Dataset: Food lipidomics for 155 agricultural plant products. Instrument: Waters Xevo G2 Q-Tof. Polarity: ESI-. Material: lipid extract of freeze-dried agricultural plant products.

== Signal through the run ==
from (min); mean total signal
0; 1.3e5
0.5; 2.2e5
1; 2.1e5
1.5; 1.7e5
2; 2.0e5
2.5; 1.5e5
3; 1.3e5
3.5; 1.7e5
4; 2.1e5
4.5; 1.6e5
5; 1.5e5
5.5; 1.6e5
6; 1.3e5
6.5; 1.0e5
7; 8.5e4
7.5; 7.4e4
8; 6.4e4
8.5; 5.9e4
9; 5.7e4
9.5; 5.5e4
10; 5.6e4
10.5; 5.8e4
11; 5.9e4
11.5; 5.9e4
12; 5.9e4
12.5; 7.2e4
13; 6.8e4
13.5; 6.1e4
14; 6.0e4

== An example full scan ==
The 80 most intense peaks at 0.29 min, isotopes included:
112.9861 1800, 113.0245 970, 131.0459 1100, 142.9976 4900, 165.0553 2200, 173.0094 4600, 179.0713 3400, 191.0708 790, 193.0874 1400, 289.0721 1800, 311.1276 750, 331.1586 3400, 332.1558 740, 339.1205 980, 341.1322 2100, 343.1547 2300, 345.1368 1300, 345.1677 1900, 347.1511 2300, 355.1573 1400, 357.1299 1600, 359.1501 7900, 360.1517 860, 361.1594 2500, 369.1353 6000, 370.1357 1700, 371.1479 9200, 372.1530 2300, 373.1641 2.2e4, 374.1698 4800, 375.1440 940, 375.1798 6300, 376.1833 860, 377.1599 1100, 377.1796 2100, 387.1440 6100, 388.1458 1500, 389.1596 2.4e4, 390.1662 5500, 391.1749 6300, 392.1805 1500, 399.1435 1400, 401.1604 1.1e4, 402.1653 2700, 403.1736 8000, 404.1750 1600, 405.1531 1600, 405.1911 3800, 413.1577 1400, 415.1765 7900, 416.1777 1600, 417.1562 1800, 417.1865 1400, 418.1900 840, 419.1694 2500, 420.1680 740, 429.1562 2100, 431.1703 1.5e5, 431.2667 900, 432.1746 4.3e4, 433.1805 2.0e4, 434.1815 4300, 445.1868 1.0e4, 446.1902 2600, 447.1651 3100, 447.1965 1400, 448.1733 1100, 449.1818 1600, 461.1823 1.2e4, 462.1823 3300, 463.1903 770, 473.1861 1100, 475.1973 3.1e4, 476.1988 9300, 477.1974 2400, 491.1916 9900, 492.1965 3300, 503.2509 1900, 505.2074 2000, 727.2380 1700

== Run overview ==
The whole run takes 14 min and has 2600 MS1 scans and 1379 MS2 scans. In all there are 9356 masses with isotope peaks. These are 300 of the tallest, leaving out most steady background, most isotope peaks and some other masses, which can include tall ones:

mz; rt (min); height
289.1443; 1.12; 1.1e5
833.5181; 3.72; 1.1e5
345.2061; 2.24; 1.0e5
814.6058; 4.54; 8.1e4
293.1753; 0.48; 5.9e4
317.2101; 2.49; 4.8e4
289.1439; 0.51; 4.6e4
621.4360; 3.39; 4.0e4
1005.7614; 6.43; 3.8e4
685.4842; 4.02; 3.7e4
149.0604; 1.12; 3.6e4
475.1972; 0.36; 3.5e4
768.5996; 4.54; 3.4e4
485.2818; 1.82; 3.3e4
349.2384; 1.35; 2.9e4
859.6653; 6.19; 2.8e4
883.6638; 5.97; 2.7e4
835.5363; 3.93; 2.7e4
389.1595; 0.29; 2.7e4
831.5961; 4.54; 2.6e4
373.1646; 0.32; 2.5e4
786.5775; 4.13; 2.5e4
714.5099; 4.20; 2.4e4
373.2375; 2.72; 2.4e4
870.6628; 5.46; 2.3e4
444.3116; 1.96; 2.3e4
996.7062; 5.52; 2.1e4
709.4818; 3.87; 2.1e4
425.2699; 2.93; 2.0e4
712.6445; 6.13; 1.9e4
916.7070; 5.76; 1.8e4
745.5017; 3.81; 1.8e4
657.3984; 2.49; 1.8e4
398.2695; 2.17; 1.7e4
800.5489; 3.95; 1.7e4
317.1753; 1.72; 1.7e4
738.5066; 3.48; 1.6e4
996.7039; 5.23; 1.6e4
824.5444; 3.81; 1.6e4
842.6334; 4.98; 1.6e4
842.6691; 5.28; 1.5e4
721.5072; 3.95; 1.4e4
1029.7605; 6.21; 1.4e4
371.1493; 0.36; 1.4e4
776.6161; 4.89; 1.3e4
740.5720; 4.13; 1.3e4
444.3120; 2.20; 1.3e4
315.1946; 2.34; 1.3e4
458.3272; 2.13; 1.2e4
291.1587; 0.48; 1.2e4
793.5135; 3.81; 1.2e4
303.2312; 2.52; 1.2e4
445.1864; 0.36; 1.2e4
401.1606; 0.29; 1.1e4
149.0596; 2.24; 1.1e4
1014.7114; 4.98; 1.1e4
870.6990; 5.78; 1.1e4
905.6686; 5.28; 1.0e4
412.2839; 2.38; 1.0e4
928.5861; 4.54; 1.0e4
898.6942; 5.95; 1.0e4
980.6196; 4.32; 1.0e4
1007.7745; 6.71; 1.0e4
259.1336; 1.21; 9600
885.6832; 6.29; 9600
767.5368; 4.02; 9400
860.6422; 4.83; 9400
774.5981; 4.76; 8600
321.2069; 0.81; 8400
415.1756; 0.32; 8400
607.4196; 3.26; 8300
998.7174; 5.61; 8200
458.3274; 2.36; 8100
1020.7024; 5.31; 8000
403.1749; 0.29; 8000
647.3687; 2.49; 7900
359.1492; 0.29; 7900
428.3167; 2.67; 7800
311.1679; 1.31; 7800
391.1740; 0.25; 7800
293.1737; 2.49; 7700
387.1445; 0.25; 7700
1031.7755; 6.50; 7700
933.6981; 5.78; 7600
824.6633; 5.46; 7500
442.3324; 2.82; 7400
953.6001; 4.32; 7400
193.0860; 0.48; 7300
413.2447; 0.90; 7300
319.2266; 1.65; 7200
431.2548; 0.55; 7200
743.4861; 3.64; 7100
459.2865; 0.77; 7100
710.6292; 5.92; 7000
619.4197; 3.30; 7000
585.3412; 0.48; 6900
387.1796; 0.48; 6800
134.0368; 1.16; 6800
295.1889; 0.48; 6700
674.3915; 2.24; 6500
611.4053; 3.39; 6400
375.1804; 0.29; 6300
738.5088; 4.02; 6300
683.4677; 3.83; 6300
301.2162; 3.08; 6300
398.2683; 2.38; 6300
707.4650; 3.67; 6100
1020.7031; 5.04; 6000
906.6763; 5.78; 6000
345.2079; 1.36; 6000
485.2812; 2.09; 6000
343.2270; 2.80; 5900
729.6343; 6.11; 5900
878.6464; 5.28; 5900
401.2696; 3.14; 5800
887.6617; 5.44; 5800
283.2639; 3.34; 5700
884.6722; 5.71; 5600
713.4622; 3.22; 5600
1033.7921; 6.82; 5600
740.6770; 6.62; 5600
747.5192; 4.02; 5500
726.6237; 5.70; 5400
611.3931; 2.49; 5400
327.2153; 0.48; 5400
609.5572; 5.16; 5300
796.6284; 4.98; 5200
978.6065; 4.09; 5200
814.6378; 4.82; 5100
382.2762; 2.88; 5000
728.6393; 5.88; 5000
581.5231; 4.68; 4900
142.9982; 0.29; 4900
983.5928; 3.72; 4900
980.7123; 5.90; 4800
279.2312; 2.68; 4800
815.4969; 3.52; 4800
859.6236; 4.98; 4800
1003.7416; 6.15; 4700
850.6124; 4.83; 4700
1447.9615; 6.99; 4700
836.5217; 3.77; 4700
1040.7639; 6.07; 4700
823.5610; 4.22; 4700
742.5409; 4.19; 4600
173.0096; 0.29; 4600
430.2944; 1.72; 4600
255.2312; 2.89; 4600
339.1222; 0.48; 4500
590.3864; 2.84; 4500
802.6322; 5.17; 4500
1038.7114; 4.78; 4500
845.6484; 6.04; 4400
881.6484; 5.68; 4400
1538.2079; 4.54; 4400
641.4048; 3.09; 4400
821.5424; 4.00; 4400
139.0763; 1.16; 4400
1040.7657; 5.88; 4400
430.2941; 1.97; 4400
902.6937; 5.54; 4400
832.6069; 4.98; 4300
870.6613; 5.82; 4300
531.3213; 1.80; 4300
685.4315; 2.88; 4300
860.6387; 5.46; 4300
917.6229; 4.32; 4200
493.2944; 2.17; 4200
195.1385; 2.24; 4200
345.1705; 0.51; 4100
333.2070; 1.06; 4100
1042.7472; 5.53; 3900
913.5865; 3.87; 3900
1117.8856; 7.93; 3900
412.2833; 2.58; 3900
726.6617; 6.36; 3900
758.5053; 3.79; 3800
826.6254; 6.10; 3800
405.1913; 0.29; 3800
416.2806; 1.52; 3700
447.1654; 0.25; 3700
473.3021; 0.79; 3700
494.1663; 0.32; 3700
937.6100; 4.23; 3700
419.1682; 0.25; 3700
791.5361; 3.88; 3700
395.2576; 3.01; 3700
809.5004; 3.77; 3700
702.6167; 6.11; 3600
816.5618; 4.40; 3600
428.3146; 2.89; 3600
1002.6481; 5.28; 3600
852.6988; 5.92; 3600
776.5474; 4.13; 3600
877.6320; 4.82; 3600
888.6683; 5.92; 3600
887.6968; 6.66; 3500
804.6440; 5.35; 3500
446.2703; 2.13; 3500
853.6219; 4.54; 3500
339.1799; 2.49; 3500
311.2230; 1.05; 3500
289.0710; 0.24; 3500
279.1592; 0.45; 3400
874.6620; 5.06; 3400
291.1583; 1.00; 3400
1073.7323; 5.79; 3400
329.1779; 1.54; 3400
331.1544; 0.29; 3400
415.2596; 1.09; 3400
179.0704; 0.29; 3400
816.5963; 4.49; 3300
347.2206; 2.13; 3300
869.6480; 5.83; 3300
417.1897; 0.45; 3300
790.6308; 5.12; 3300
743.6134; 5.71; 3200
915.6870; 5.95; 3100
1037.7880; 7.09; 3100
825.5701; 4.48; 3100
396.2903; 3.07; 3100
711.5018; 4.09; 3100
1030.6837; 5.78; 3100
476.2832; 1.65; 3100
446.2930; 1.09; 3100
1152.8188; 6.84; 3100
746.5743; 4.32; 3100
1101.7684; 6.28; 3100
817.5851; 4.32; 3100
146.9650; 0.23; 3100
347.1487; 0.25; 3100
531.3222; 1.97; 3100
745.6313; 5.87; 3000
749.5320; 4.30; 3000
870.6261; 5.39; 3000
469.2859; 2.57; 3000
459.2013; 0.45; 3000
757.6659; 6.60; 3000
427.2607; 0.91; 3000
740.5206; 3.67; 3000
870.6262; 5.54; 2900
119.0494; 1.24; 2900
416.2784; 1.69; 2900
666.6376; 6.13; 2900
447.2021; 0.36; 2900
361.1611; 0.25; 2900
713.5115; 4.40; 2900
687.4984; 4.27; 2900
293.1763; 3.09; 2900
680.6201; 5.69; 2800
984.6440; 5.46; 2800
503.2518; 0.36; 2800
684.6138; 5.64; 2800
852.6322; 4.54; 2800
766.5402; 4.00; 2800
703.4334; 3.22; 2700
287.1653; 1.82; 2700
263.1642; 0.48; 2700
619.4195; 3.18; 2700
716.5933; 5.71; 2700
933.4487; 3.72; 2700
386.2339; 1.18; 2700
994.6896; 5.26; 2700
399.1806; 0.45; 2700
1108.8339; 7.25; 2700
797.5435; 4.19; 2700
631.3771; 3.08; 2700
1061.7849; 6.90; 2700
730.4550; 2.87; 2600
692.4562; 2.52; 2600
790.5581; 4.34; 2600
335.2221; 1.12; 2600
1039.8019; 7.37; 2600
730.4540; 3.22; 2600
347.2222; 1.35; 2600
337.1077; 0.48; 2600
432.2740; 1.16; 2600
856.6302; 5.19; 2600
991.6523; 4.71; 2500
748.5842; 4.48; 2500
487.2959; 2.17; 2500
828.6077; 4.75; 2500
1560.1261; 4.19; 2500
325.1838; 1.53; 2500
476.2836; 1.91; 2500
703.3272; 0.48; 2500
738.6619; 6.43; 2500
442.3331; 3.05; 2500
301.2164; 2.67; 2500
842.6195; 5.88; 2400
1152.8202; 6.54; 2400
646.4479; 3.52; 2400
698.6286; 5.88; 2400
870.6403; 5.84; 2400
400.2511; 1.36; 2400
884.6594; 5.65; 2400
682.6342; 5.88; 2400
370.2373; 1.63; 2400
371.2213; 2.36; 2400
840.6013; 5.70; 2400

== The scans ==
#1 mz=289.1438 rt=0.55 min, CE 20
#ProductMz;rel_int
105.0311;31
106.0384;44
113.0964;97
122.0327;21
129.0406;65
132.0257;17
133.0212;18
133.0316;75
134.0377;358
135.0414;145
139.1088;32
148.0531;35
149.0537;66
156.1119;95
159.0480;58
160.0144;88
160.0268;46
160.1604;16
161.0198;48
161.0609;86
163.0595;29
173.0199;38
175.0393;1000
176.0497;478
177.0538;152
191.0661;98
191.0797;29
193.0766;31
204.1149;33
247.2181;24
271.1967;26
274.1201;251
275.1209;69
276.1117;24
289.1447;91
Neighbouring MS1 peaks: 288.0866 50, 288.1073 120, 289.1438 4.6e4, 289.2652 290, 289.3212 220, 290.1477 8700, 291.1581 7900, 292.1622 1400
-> C17H21O4-; most likely C17H22O4 as [M-H]-. No structure assigned.
Peaks:
  113.0964 C7H13O-
  161.0609 C10H9O2-
  175.0393 C10H7O3-
  289.1447 C17H21O4- (precursor)
Candidates for C17H22O4 [M-H]-, with the chance of each:
  0.39 [6]-Dehydrogingerdione, CCCCCC(=O)CC(=O)C=Cc1ccc(O)c(OC)c1
  0.09 COc1cc(C=CC(=O)CC(=O)CC(C)(C)C)ccc1O
  0.07 3-hydroxy-1-(4-hydroxy-3-methoxyphenyl)deca-1,3-dien-5-one, CCCCCC(=O)C=C(O)C=Cc1ccc(O)c(OC)c1
  0.05 1-Dehydro-[6]-gingerdione, CCCCCC(O)=CC(=O)C=Cc1ccc(O)c(OC)c1
  0.40 something else

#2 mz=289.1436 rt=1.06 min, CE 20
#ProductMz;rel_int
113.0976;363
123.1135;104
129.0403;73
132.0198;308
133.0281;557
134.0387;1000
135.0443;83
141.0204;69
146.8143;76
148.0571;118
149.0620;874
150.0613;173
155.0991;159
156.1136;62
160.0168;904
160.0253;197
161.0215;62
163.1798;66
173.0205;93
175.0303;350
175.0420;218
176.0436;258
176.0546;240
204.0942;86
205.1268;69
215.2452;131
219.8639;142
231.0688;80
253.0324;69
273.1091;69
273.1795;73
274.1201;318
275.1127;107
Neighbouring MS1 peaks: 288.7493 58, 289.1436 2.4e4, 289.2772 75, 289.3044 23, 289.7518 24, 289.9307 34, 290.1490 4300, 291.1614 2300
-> C17H21O4-; most likely C17H22O4 as [M-H]-. No structure assigned.
Peaks:
  113.0976 C7H13O-
  133.0281 C8H5O2-
  141.0204 C6H5O4-
  149.0620 C9H9O2-
  175.0420 C10H7O3-
  231.0688 C13H11O4-
Candidates for C17H22O4 [M-H]-, with the chance of each:
  0.39 [6]-Dehydrogingerdione, CCCCCC(=O)CC(=O)C=Cc1ccc(O)c(OC)c1
  0.15 3-hydroxy-1-(4-hydroxy-3-methoxyphenyl)deca-1,3-dien-5-one, CCCCCC(=O)C=C(O)C=Cc1ccc(O)c(OC)c1
  0.07 1-Dehydro-[6]-gingerdione, CCCCCC(O)=CC(=O)C=Cc1ccc(O)c(OC)c1
  0.06 COc1cc(C=CC(=O)CC(=O)CC(C)(C)C)ccc1O
  0.33 something else

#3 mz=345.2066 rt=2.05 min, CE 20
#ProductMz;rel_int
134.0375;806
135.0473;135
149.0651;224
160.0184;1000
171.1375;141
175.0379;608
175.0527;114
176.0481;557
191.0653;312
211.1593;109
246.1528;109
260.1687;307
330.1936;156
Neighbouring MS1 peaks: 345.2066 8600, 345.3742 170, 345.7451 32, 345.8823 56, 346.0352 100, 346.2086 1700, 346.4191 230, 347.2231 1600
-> C21H29O4-; most likely C21H30O4 as [M-H]-. No structure assigned.

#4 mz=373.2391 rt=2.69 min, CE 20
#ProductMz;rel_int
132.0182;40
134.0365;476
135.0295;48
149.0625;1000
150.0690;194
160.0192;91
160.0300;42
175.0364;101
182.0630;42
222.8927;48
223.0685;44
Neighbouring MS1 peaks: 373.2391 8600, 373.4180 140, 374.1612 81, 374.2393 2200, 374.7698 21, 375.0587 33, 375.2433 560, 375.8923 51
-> Likely 1-(4-hydroxy-3-methoxyphenyl)hexadec-1-ene-3,5-dione, CCCCCCCCCCCC(=O)CC(=O)C=Cc1ccc(O)c(OC)c1 or a close isomer (C23H34O4, [M-H]-).
Peaks:
  149.0625 C9H9O2-

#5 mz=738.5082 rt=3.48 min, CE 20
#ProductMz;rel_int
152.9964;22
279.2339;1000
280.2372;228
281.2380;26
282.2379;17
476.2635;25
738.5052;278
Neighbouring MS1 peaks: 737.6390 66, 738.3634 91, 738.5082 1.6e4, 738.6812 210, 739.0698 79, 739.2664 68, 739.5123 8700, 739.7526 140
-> C41H73NO8P-; most likely C41H74NO8P as [M-H]-. No structure assigned. Class: Glycerophospholipids.
Peaks:
  279.2339 C18H31O2-
  738.5052 C41H73NO8P- (precursor)

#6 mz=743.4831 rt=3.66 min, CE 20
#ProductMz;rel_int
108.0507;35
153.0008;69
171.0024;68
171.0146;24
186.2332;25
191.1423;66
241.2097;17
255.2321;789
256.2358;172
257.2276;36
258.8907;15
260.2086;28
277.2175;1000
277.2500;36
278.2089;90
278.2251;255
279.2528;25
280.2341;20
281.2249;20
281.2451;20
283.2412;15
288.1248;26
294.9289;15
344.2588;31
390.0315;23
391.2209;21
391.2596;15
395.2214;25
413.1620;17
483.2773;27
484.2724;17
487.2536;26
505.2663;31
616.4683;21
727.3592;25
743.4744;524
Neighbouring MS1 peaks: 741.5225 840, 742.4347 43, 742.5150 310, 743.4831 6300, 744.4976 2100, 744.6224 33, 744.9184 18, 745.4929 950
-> C40H73O10P, [M-H]-: PG 16:0_18:3 or an isomer (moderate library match). Double-bond positions are not determined.
Peaks:
  255.2321 C16H31O2-
  277.2175 C18H29O2-
  483.2773 C22H44O9P-

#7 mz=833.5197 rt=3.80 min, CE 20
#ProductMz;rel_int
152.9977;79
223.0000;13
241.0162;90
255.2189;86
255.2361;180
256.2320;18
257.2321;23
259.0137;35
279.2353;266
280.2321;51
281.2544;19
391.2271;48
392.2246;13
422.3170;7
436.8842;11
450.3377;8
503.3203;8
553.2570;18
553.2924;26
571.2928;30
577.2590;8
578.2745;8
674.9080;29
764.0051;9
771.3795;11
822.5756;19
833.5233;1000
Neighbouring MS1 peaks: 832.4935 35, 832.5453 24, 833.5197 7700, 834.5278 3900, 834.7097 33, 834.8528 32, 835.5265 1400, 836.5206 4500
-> C43H78O13P-; most likely C43H79O13P as [M-H]-. No structure assigned. Class: Glycerophospholipids.
Peaks:
  223.0000 C6H8O7P-
  259.0137 C13H8O4P-
  279.2353 C18H31O2-
  571.2928 C25H48O12P-
  833.5233 C43H78O13P- (precursor)

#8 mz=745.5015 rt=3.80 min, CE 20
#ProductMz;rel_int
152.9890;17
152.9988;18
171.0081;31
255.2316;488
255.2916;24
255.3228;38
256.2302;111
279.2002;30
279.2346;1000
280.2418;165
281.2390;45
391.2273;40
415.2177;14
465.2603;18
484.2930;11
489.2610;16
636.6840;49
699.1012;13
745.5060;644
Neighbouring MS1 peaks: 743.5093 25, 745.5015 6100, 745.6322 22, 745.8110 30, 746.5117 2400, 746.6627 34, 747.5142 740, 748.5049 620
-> C40H74O10P-; most likely C40H75O10P as [M-H]-. No structure assigned. Class: Glycerophospholipids.
Peaks:
  255.2316 C16H31O2-
  279.2346 C18H31O2-
  745.5060 C40H74O10P- (precursor)

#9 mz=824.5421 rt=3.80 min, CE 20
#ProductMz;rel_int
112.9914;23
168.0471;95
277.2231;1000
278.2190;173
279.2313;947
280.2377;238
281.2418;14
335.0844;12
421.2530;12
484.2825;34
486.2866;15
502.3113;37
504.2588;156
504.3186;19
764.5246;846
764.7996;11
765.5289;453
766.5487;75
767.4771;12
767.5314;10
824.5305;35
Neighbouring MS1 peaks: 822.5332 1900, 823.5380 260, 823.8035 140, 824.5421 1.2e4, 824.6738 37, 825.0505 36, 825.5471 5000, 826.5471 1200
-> C45H79NO10P-; most likely C44H78NO8P as [M+HCOO]-. No structure assigned. Class: Glycerophospholipids.
Peaks:
  168.0471 C11H6NO-
  279.2313 C18H31O2-
  764.5246 C43H75NO8P-

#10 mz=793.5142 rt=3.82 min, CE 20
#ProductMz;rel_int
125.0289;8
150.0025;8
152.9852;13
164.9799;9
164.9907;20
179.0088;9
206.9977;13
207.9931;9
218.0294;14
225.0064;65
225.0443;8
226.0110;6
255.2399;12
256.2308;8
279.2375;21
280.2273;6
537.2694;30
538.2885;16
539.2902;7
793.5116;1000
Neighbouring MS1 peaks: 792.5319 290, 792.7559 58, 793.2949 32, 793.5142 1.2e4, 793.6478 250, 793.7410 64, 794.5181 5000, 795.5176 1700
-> [M-H]- of SQDG 32:0, C41H78O12S (rule-based lipid annotation). Only the total of carbons and double bonds is known.
Peaks:
  125.0289 C3H9O3S-
  152.9852 C3H5O5S-
  225.0443 C7H13O6S-
  537.2694 C25H45O10S-
  793.5116 C41H77O12S- (precursor)

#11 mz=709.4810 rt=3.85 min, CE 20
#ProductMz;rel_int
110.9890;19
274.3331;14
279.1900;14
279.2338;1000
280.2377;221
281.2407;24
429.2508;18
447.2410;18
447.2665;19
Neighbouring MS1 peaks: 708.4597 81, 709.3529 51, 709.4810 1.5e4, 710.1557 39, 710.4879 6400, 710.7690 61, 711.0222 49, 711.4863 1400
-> Lipid *OCC(COP(=O)(O)OC)O* with * = 2 chains, 36:4 in total (C40H71O8P, [M-H]-), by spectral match.
Peaks:
  279.2338 C18H31O2-
  447.2665 C26H40O4P-

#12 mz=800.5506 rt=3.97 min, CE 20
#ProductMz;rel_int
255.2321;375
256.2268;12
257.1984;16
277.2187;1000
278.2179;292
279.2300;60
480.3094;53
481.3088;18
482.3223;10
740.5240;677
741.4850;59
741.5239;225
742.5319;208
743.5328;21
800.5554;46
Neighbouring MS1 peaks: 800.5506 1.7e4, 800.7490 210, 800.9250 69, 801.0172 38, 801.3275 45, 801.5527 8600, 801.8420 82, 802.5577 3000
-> C43H79NO10P-; most likely C42H78NO8P as [M+HCOO]-. No structure assigned.
Peaks:
  255.2321 C16H31O2-
  277.2187 C18H29O2-
  279.2300 C18H31O2-
  480.3094 C23H47NO7P-
  740.5240 C41H75NO8P-
  742.5319 C41H77NO8P-

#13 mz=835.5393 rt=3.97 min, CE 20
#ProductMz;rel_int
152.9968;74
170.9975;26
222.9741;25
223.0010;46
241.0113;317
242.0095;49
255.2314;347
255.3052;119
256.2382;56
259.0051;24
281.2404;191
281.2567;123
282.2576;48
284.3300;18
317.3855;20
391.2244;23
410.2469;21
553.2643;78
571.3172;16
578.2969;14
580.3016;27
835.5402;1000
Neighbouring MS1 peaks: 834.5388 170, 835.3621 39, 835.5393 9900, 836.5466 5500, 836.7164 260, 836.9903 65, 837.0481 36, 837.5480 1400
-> C43H80O13P-; most likely C43H81O13P as [M-H]-. No structure assigned. Class: Glycerophospholipids.
Peaks:
  152.9968 C3H6O5P-
  255.2314 C16H31O2-
  255.3052 C18H39-
  835.5402 C43H80O13P- (precursor)

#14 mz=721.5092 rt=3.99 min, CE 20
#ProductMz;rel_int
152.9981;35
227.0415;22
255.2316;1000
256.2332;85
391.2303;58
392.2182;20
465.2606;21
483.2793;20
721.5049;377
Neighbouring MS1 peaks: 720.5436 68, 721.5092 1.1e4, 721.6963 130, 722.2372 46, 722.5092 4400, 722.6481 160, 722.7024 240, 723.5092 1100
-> PG 16:0_16:0, C38H75O10P, [M-H]- (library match). Belongs to phosphatidylglycerol (or its isomer BMP).
Peaks:
  255.2316 C16H31O2-
  465.2606 C22H42O8P-
  721.5049 C38H74O10P- (precursor)

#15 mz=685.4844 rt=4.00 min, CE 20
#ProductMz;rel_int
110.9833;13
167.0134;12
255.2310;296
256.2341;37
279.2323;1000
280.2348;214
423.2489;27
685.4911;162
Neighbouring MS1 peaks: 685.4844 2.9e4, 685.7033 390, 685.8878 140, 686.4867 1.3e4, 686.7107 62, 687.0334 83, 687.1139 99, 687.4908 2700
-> Lipid *OCC(COP(=O)(O)OC)O* with * = 2 chains, 34:2 in total (C38H71O8P, [M-H]-), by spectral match. Sum composition; the individual chains are not resolved.
Peaks:
  255.2310 C16H31O2-
  279.2323 C18H31O2-

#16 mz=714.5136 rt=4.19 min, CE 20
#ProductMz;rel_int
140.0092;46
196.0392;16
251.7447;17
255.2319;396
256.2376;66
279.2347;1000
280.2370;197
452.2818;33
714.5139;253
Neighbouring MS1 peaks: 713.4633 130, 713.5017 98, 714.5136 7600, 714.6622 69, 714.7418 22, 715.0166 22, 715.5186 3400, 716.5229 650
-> C39H73NO8P-; most likely C39H74NO8P as [M-H]-. No structure assigned. Class: Glycerophospholipids.
Peaks:
  255.2319 C16H31O2-
  279.2347 C18H31O2-
  714.5139 C39H73NO8P- (precursor)

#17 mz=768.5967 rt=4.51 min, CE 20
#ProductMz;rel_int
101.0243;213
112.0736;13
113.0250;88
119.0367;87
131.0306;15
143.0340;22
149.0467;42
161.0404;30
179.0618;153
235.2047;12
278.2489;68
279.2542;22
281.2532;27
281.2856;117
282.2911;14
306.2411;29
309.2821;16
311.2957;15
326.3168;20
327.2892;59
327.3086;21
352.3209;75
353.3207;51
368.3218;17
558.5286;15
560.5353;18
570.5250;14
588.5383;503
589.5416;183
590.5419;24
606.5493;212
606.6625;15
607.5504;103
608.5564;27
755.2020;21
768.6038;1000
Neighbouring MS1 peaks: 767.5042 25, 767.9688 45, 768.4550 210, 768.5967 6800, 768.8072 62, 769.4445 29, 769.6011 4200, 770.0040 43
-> C44H82NO9-; most likely C44H83NO9 as [M-H]-. No structure assigned. Class: Sphingolipids.
Peaks:
  101.0243 C4H5O3-
  113.0250 C5H5O3-
  143.0340 C6H7O4-
  149.0467 C5H9O5-
  278.2489 C18H32NO-
  281.2856 C19H37O-
  327.2892 C20H39O3-
  327.3086 C24H39-
  352.3209 C22H42NO2-
  353.3207 C26H41-
  588.5383 C38H70NO3-
  606.5493 C38H72NO4-
  768.6038 C44H82NO9- (precursor)

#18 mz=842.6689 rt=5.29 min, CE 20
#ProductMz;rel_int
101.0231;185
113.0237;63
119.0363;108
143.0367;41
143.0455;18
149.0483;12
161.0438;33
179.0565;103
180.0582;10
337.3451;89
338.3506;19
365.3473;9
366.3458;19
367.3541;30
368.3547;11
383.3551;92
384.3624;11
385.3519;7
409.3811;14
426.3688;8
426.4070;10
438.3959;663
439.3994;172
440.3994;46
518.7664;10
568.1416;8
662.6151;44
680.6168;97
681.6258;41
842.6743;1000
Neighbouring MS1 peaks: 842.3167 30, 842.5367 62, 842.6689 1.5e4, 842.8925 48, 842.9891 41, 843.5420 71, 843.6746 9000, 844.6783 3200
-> Lipid HexCer 42:1;O4 (C48H93NO10, [M-H]-); chains and positions are not fixed.
Peaks:
  101.0231 C4H5O3-
  113.0237 C5H5O3-
  119.0363 C4H7O4-
  143.0367 C6H7O4-
  161.0438 C6H9O5-
  179.0565 C6H11O6-
  337.3451 C23H45O-
  367.3541 C24H47O2-
  383.3551 C24H47O3-
  438.3959 C27H52NO3-
  662.6151 C42H80NO4-
  680.6168 C42H82NO5-
  842.6743 C48H92NO10- (precursor)

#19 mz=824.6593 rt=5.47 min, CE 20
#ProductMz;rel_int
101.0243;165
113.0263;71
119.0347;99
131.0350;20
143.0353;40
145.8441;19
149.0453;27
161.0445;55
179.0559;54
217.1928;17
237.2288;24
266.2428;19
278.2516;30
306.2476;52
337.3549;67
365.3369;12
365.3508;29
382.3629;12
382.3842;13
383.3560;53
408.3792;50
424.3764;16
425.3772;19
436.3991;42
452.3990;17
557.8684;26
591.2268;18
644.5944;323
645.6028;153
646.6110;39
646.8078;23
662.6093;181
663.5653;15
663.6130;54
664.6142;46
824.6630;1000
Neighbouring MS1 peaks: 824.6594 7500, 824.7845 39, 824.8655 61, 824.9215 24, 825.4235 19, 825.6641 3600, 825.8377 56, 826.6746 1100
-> Probably HexCer 42:2;O3, C48H91NO9, as [M-H]-.
Peaks:
  101.0243 C4H5O3-
  119.0347 C4H7O4-
  131.0350 C5H7O4-
  143.0353 C6H7O4-
  149.0453 C5H9O5-
  161.0445 C6H9O5-
  179.0559 C6H11O6-
  278.2516 C18H32NO-
  424.3764 C26H50NO3-
  425.3772 C30H49O-
  436.3991 C31H50N-
  644.5944 C42H78NO3-
  646.6110 C42H80NO3-
  662.6093 C42H80NO4-
  824.6630 C48H90NO9- (precursor)

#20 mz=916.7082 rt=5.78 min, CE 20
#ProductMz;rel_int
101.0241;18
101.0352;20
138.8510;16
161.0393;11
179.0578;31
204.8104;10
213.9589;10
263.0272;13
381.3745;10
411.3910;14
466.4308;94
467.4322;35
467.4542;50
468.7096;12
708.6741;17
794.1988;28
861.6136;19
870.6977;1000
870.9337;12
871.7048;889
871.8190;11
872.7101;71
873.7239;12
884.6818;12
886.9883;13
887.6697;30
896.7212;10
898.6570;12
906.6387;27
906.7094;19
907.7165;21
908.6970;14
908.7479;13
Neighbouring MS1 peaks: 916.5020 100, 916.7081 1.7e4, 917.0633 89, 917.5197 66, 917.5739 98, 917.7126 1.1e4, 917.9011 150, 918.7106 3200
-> C50H97NO10, [M+HCOO]-: HexCer 44:1;O4 or an isomer (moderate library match).
Peaks:
  179.0578 C6H11O6-
  870.6977 C50H96NO10-

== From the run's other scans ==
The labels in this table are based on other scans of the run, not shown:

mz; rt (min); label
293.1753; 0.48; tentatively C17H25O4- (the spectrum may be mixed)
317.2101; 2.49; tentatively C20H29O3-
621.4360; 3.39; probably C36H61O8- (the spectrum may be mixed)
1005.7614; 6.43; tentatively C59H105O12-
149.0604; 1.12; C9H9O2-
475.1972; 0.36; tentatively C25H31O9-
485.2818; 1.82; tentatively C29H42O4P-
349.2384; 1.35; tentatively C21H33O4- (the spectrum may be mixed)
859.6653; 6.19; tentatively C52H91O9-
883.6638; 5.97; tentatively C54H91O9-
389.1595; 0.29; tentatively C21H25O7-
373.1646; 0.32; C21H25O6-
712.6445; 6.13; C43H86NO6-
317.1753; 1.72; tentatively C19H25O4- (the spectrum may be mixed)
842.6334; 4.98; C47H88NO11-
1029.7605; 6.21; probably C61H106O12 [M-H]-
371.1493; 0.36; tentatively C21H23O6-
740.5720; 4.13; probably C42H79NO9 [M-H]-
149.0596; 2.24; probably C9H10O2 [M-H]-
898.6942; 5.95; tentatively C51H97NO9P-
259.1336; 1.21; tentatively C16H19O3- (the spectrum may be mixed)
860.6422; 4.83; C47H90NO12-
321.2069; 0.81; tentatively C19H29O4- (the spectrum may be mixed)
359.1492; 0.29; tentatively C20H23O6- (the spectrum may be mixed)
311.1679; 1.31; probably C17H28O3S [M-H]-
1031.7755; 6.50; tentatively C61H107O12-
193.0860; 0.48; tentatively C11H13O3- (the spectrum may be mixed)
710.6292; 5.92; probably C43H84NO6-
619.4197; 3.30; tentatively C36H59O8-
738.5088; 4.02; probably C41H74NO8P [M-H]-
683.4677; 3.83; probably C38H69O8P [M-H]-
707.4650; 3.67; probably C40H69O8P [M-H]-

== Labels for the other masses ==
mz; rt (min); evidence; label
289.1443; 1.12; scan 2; probably C17H22O4 [M-H]-
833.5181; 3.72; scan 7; probably C43H79O13P [M-H]-
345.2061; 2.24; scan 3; probably C21H30O4 [M-H]-
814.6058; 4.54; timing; probably [M+HCOO]- of the molecule that gives 768.5996 (C44H83NO9)
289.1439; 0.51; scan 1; probably C17H22O4 [M-H]-
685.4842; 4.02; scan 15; probably C38H71O8P [M-H]-
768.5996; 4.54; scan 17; probably C44H83NO9 [M-H]-
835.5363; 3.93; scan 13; probably C43H81O13P [M-H]-
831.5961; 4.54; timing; probably [M+NO3]- of the molecule that gives 768.5996 (C44H83NO9)
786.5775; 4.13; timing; probably [M+HCOO]- of the molecule that gives 740.5720 (C42H79NO9)
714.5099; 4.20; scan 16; probably C39H74NO8P [M-H]-
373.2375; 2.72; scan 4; likely 1-(4-hydroxy-3-methoxyphenyl)hexadec-1-ene-3,5-dione or an isomer, C23H34O4 [M-H]-
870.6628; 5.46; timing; probably [M+HCOO]- of the molecule that gives 824.6633 (likely HexCer 42:2;O3)
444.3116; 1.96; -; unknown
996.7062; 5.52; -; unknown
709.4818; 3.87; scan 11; probably C40H71O8P [M-H]-
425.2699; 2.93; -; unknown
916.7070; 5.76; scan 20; tentatively HexCer 44:1;O4 or an isomer, C50H97NO10 [M+HCOO]-
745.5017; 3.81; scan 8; probably C40H75O10P [M-H]-
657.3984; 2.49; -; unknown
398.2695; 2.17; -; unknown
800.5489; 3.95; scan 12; probably C42H78NO8P [M+HCOO]-
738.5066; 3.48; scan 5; probably C41H74NO8P [M-H]-
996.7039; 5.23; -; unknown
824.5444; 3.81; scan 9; probably C44H78NO8P [M+HCOO]-
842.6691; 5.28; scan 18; HexCer 42:1;O4, C48H93NO10 [M-H]-
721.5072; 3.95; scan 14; putatively PG 16:0_16:0 or its isomer BMP, C38H75O10P [M-H]-
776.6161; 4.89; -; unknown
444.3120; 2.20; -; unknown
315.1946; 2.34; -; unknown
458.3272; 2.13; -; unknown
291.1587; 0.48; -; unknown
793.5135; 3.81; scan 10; SQDG 32:0, C41H78O12S [M-H]-
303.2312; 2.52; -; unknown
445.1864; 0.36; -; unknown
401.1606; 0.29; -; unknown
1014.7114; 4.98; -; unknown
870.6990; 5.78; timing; probably [M-H]- of the molecule that gives 916.7070 (tentatively HexCer 44:1;O4 or an isomer)
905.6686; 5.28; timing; probably [M+NO3]- of the molecule that gives 842.6691 (HexCer 42:1;O4)
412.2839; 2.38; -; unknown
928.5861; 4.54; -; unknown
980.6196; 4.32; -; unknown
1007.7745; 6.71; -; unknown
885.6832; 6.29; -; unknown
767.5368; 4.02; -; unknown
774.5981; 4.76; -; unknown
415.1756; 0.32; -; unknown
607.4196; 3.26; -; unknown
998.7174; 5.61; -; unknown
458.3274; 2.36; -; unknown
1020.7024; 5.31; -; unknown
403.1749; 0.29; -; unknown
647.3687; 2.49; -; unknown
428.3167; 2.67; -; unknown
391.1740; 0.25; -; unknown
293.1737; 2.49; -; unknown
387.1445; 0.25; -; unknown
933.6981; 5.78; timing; probably [M+NO3]- of the molecule that gives 916.7070 (tentatively HexCer 44:1;O4 or an isomer)
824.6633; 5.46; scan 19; likely HexCer 42:2;O3, C48H91NO9 [M-H]-
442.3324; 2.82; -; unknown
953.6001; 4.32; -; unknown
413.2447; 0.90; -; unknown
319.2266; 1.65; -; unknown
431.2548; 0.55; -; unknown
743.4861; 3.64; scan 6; tentatively PG 16:0_18:3 or an isomer, C40H73O10P [M-H]-
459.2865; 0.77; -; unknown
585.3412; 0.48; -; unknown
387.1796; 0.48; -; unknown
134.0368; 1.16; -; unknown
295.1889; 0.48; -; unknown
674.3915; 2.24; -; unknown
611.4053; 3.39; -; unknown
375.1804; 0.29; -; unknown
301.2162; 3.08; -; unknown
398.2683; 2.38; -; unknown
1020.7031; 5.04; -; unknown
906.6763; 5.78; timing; probably [M+Cl]- of the molecule that gives 916.7070 (tentatively HexCer 44:1;O4 or an isomer)
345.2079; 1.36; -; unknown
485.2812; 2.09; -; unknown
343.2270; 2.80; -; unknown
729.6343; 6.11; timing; probably [M+NO3]- of the molecule that gives 712.6445 (C42H85NO4)
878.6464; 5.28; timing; probably [M+Cl]- of the molecule that gives 842.6691 (HexCer 42:1;O4)
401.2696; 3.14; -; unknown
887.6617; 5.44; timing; probably [M+NO3]- of the molecule that gives 824.6633 (likely HexCer 42:2;O3)
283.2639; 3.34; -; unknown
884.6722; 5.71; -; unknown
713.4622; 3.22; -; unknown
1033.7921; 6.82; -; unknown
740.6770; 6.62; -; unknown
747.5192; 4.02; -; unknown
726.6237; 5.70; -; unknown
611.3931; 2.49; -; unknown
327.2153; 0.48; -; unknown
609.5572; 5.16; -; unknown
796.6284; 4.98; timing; probably [M-H]- of the molecule that gives 842.6334 (C46H87NO9)
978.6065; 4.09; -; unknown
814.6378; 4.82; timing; probably [M-H]- of the molecule that gives 860.6422 (C46H89NO10)
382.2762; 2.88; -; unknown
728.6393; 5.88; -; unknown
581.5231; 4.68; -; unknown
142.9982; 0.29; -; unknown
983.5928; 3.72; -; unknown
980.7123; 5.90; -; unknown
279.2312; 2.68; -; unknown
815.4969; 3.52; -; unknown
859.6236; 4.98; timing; probably [M+NO3]- of the molecule that gives 842.6334 (C46H87NO9)
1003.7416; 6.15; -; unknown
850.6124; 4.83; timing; probably [M+Cl]- of the molecule that gives 860.6422 (C46H89NO10)
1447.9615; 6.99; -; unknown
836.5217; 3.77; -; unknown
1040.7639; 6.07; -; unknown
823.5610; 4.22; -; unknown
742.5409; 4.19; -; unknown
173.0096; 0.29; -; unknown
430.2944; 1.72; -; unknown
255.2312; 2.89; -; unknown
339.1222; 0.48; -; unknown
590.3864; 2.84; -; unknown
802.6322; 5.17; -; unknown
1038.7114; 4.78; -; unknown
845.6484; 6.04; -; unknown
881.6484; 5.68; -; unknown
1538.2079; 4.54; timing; probably [2M-H]- of the molecule that gives 768.5996 (C44H83NO9)
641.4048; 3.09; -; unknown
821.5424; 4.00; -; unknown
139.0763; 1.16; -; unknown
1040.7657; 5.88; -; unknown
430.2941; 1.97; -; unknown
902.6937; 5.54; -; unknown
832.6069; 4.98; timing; probably [M+Cl]- of the molecule that gives 842.6334 (C46H87NO9)
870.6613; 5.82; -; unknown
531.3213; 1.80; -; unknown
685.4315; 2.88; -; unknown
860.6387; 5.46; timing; probably [M+Cl]- of the molecule that gives 824.6633 (likely HexCer 42:2;O3)
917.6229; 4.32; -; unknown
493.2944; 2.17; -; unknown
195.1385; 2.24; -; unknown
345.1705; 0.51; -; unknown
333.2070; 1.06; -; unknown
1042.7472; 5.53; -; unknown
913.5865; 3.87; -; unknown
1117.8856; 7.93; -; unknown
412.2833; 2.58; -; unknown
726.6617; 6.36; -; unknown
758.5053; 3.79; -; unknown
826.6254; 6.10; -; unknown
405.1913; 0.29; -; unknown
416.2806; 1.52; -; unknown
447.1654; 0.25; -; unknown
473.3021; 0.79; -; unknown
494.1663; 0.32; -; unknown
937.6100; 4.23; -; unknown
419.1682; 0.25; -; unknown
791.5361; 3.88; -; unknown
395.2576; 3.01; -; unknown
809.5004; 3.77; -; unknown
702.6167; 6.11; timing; probably [M+Cl]- of the molecule that gives 712.6445 (C42H85NO4)
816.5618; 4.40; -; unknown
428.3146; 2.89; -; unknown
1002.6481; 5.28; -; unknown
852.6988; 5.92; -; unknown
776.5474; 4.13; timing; probably [M+Cl]- of the molecule that gives 740.5720 (C42H79NO9)
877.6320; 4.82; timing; probably [M+NO3]- of the molecule that gives 860.6422 (C46H89NO10)
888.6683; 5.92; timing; probably [M+Cl]- of the molecule that gives 898.6942 (tentatively C50H96NO7P)
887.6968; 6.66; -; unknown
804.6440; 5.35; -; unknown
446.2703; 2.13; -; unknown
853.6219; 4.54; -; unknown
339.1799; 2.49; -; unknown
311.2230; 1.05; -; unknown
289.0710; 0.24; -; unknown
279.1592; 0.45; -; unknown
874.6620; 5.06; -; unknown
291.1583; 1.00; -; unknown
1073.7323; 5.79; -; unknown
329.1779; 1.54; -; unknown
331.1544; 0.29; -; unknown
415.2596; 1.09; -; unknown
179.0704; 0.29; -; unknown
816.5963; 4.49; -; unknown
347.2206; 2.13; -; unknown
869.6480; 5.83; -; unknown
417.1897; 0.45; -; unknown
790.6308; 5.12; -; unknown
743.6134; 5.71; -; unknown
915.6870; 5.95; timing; probably [M+NO3]- of the molecule that gives 898.6942 (tentatively C50H96NO7P)
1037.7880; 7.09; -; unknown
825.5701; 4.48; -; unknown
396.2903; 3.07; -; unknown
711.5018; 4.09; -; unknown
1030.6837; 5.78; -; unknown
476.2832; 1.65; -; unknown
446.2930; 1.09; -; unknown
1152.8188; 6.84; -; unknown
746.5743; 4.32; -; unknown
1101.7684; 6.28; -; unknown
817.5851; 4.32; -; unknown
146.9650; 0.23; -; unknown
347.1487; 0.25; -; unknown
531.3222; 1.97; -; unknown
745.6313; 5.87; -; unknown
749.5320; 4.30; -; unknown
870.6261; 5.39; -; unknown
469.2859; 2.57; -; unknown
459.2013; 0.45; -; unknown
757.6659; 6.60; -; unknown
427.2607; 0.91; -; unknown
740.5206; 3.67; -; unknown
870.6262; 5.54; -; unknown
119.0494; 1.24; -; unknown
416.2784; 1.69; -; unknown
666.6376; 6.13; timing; probably [M-H]- of the molecule that gives 712.6445 (C42H85NO4)
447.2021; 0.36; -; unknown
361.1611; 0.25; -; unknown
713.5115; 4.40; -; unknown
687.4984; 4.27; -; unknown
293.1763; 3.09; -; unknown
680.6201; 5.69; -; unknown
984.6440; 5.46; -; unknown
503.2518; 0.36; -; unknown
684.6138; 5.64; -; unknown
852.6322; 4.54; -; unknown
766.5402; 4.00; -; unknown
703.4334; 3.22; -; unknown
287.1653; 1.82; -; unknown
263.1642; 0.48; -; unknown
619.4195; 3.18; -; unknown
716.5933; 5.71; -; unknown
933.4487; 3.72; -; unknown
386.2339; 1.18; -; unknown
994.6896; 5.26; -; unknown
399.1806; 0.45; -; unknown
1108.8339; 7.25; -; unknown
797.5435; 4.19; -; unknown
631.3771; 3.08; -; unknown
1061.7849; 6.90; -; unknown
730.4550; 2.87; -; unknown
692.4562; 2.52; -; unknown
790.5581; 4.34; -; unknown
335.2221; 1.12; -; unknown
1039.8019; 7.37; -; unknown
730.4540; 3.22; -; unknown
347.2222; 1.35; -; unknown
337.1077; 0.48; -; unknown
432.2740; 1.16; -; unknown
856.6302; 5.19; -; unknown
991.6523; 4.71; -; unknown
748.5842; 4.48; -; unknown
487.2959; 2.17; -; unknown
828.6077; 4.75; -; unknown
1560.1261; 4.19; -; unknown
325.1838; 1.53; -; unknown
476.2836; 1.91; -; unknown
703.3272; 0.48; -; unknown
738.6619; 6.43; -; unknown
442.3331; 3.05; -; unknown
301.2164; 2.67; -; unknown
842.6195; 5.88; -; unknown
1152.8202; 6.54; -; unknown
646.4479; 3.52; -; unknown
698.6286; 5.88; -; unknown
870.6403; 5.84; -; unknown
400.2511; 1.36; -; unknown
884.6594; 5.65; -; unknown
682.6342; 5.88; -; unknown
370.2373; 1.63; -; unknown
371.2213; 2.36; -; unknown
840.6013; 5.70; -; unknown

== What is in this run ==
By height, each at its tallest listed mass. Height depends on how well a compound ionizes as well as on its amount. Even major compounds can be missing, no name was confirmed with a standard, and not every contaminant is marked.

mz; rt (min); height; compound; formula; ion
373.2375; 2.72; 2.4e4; likely 1-(4-hydroxy-3-methoxyphenyl)hexadec-1-ene-3,5-dione or an isomer; C23H34O4; [M-H]-
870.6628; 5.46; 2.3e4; likely HexCer 42:2;O3; C48H91NO9; probably [M+HCOO]-
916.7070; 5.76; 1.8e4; tentatively HexCer 44:1;O4 or an isomer; C50H97NO10; [M+HCOO]-
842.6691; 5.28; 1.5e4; HexCer 42:1;O4; C48H93NO10; [M-H]-
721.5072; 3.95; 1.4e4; putatively PG 16:0_16:0 or its isomer BMP; C38H75O10P; [M-H]-
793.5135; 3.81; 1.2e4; SQDG 32:0; C41H78O12S; [M-H]-
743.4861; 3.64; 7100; tentatively PG 16:0_18:3 or an isomer; C40H73O10P; [M-H]-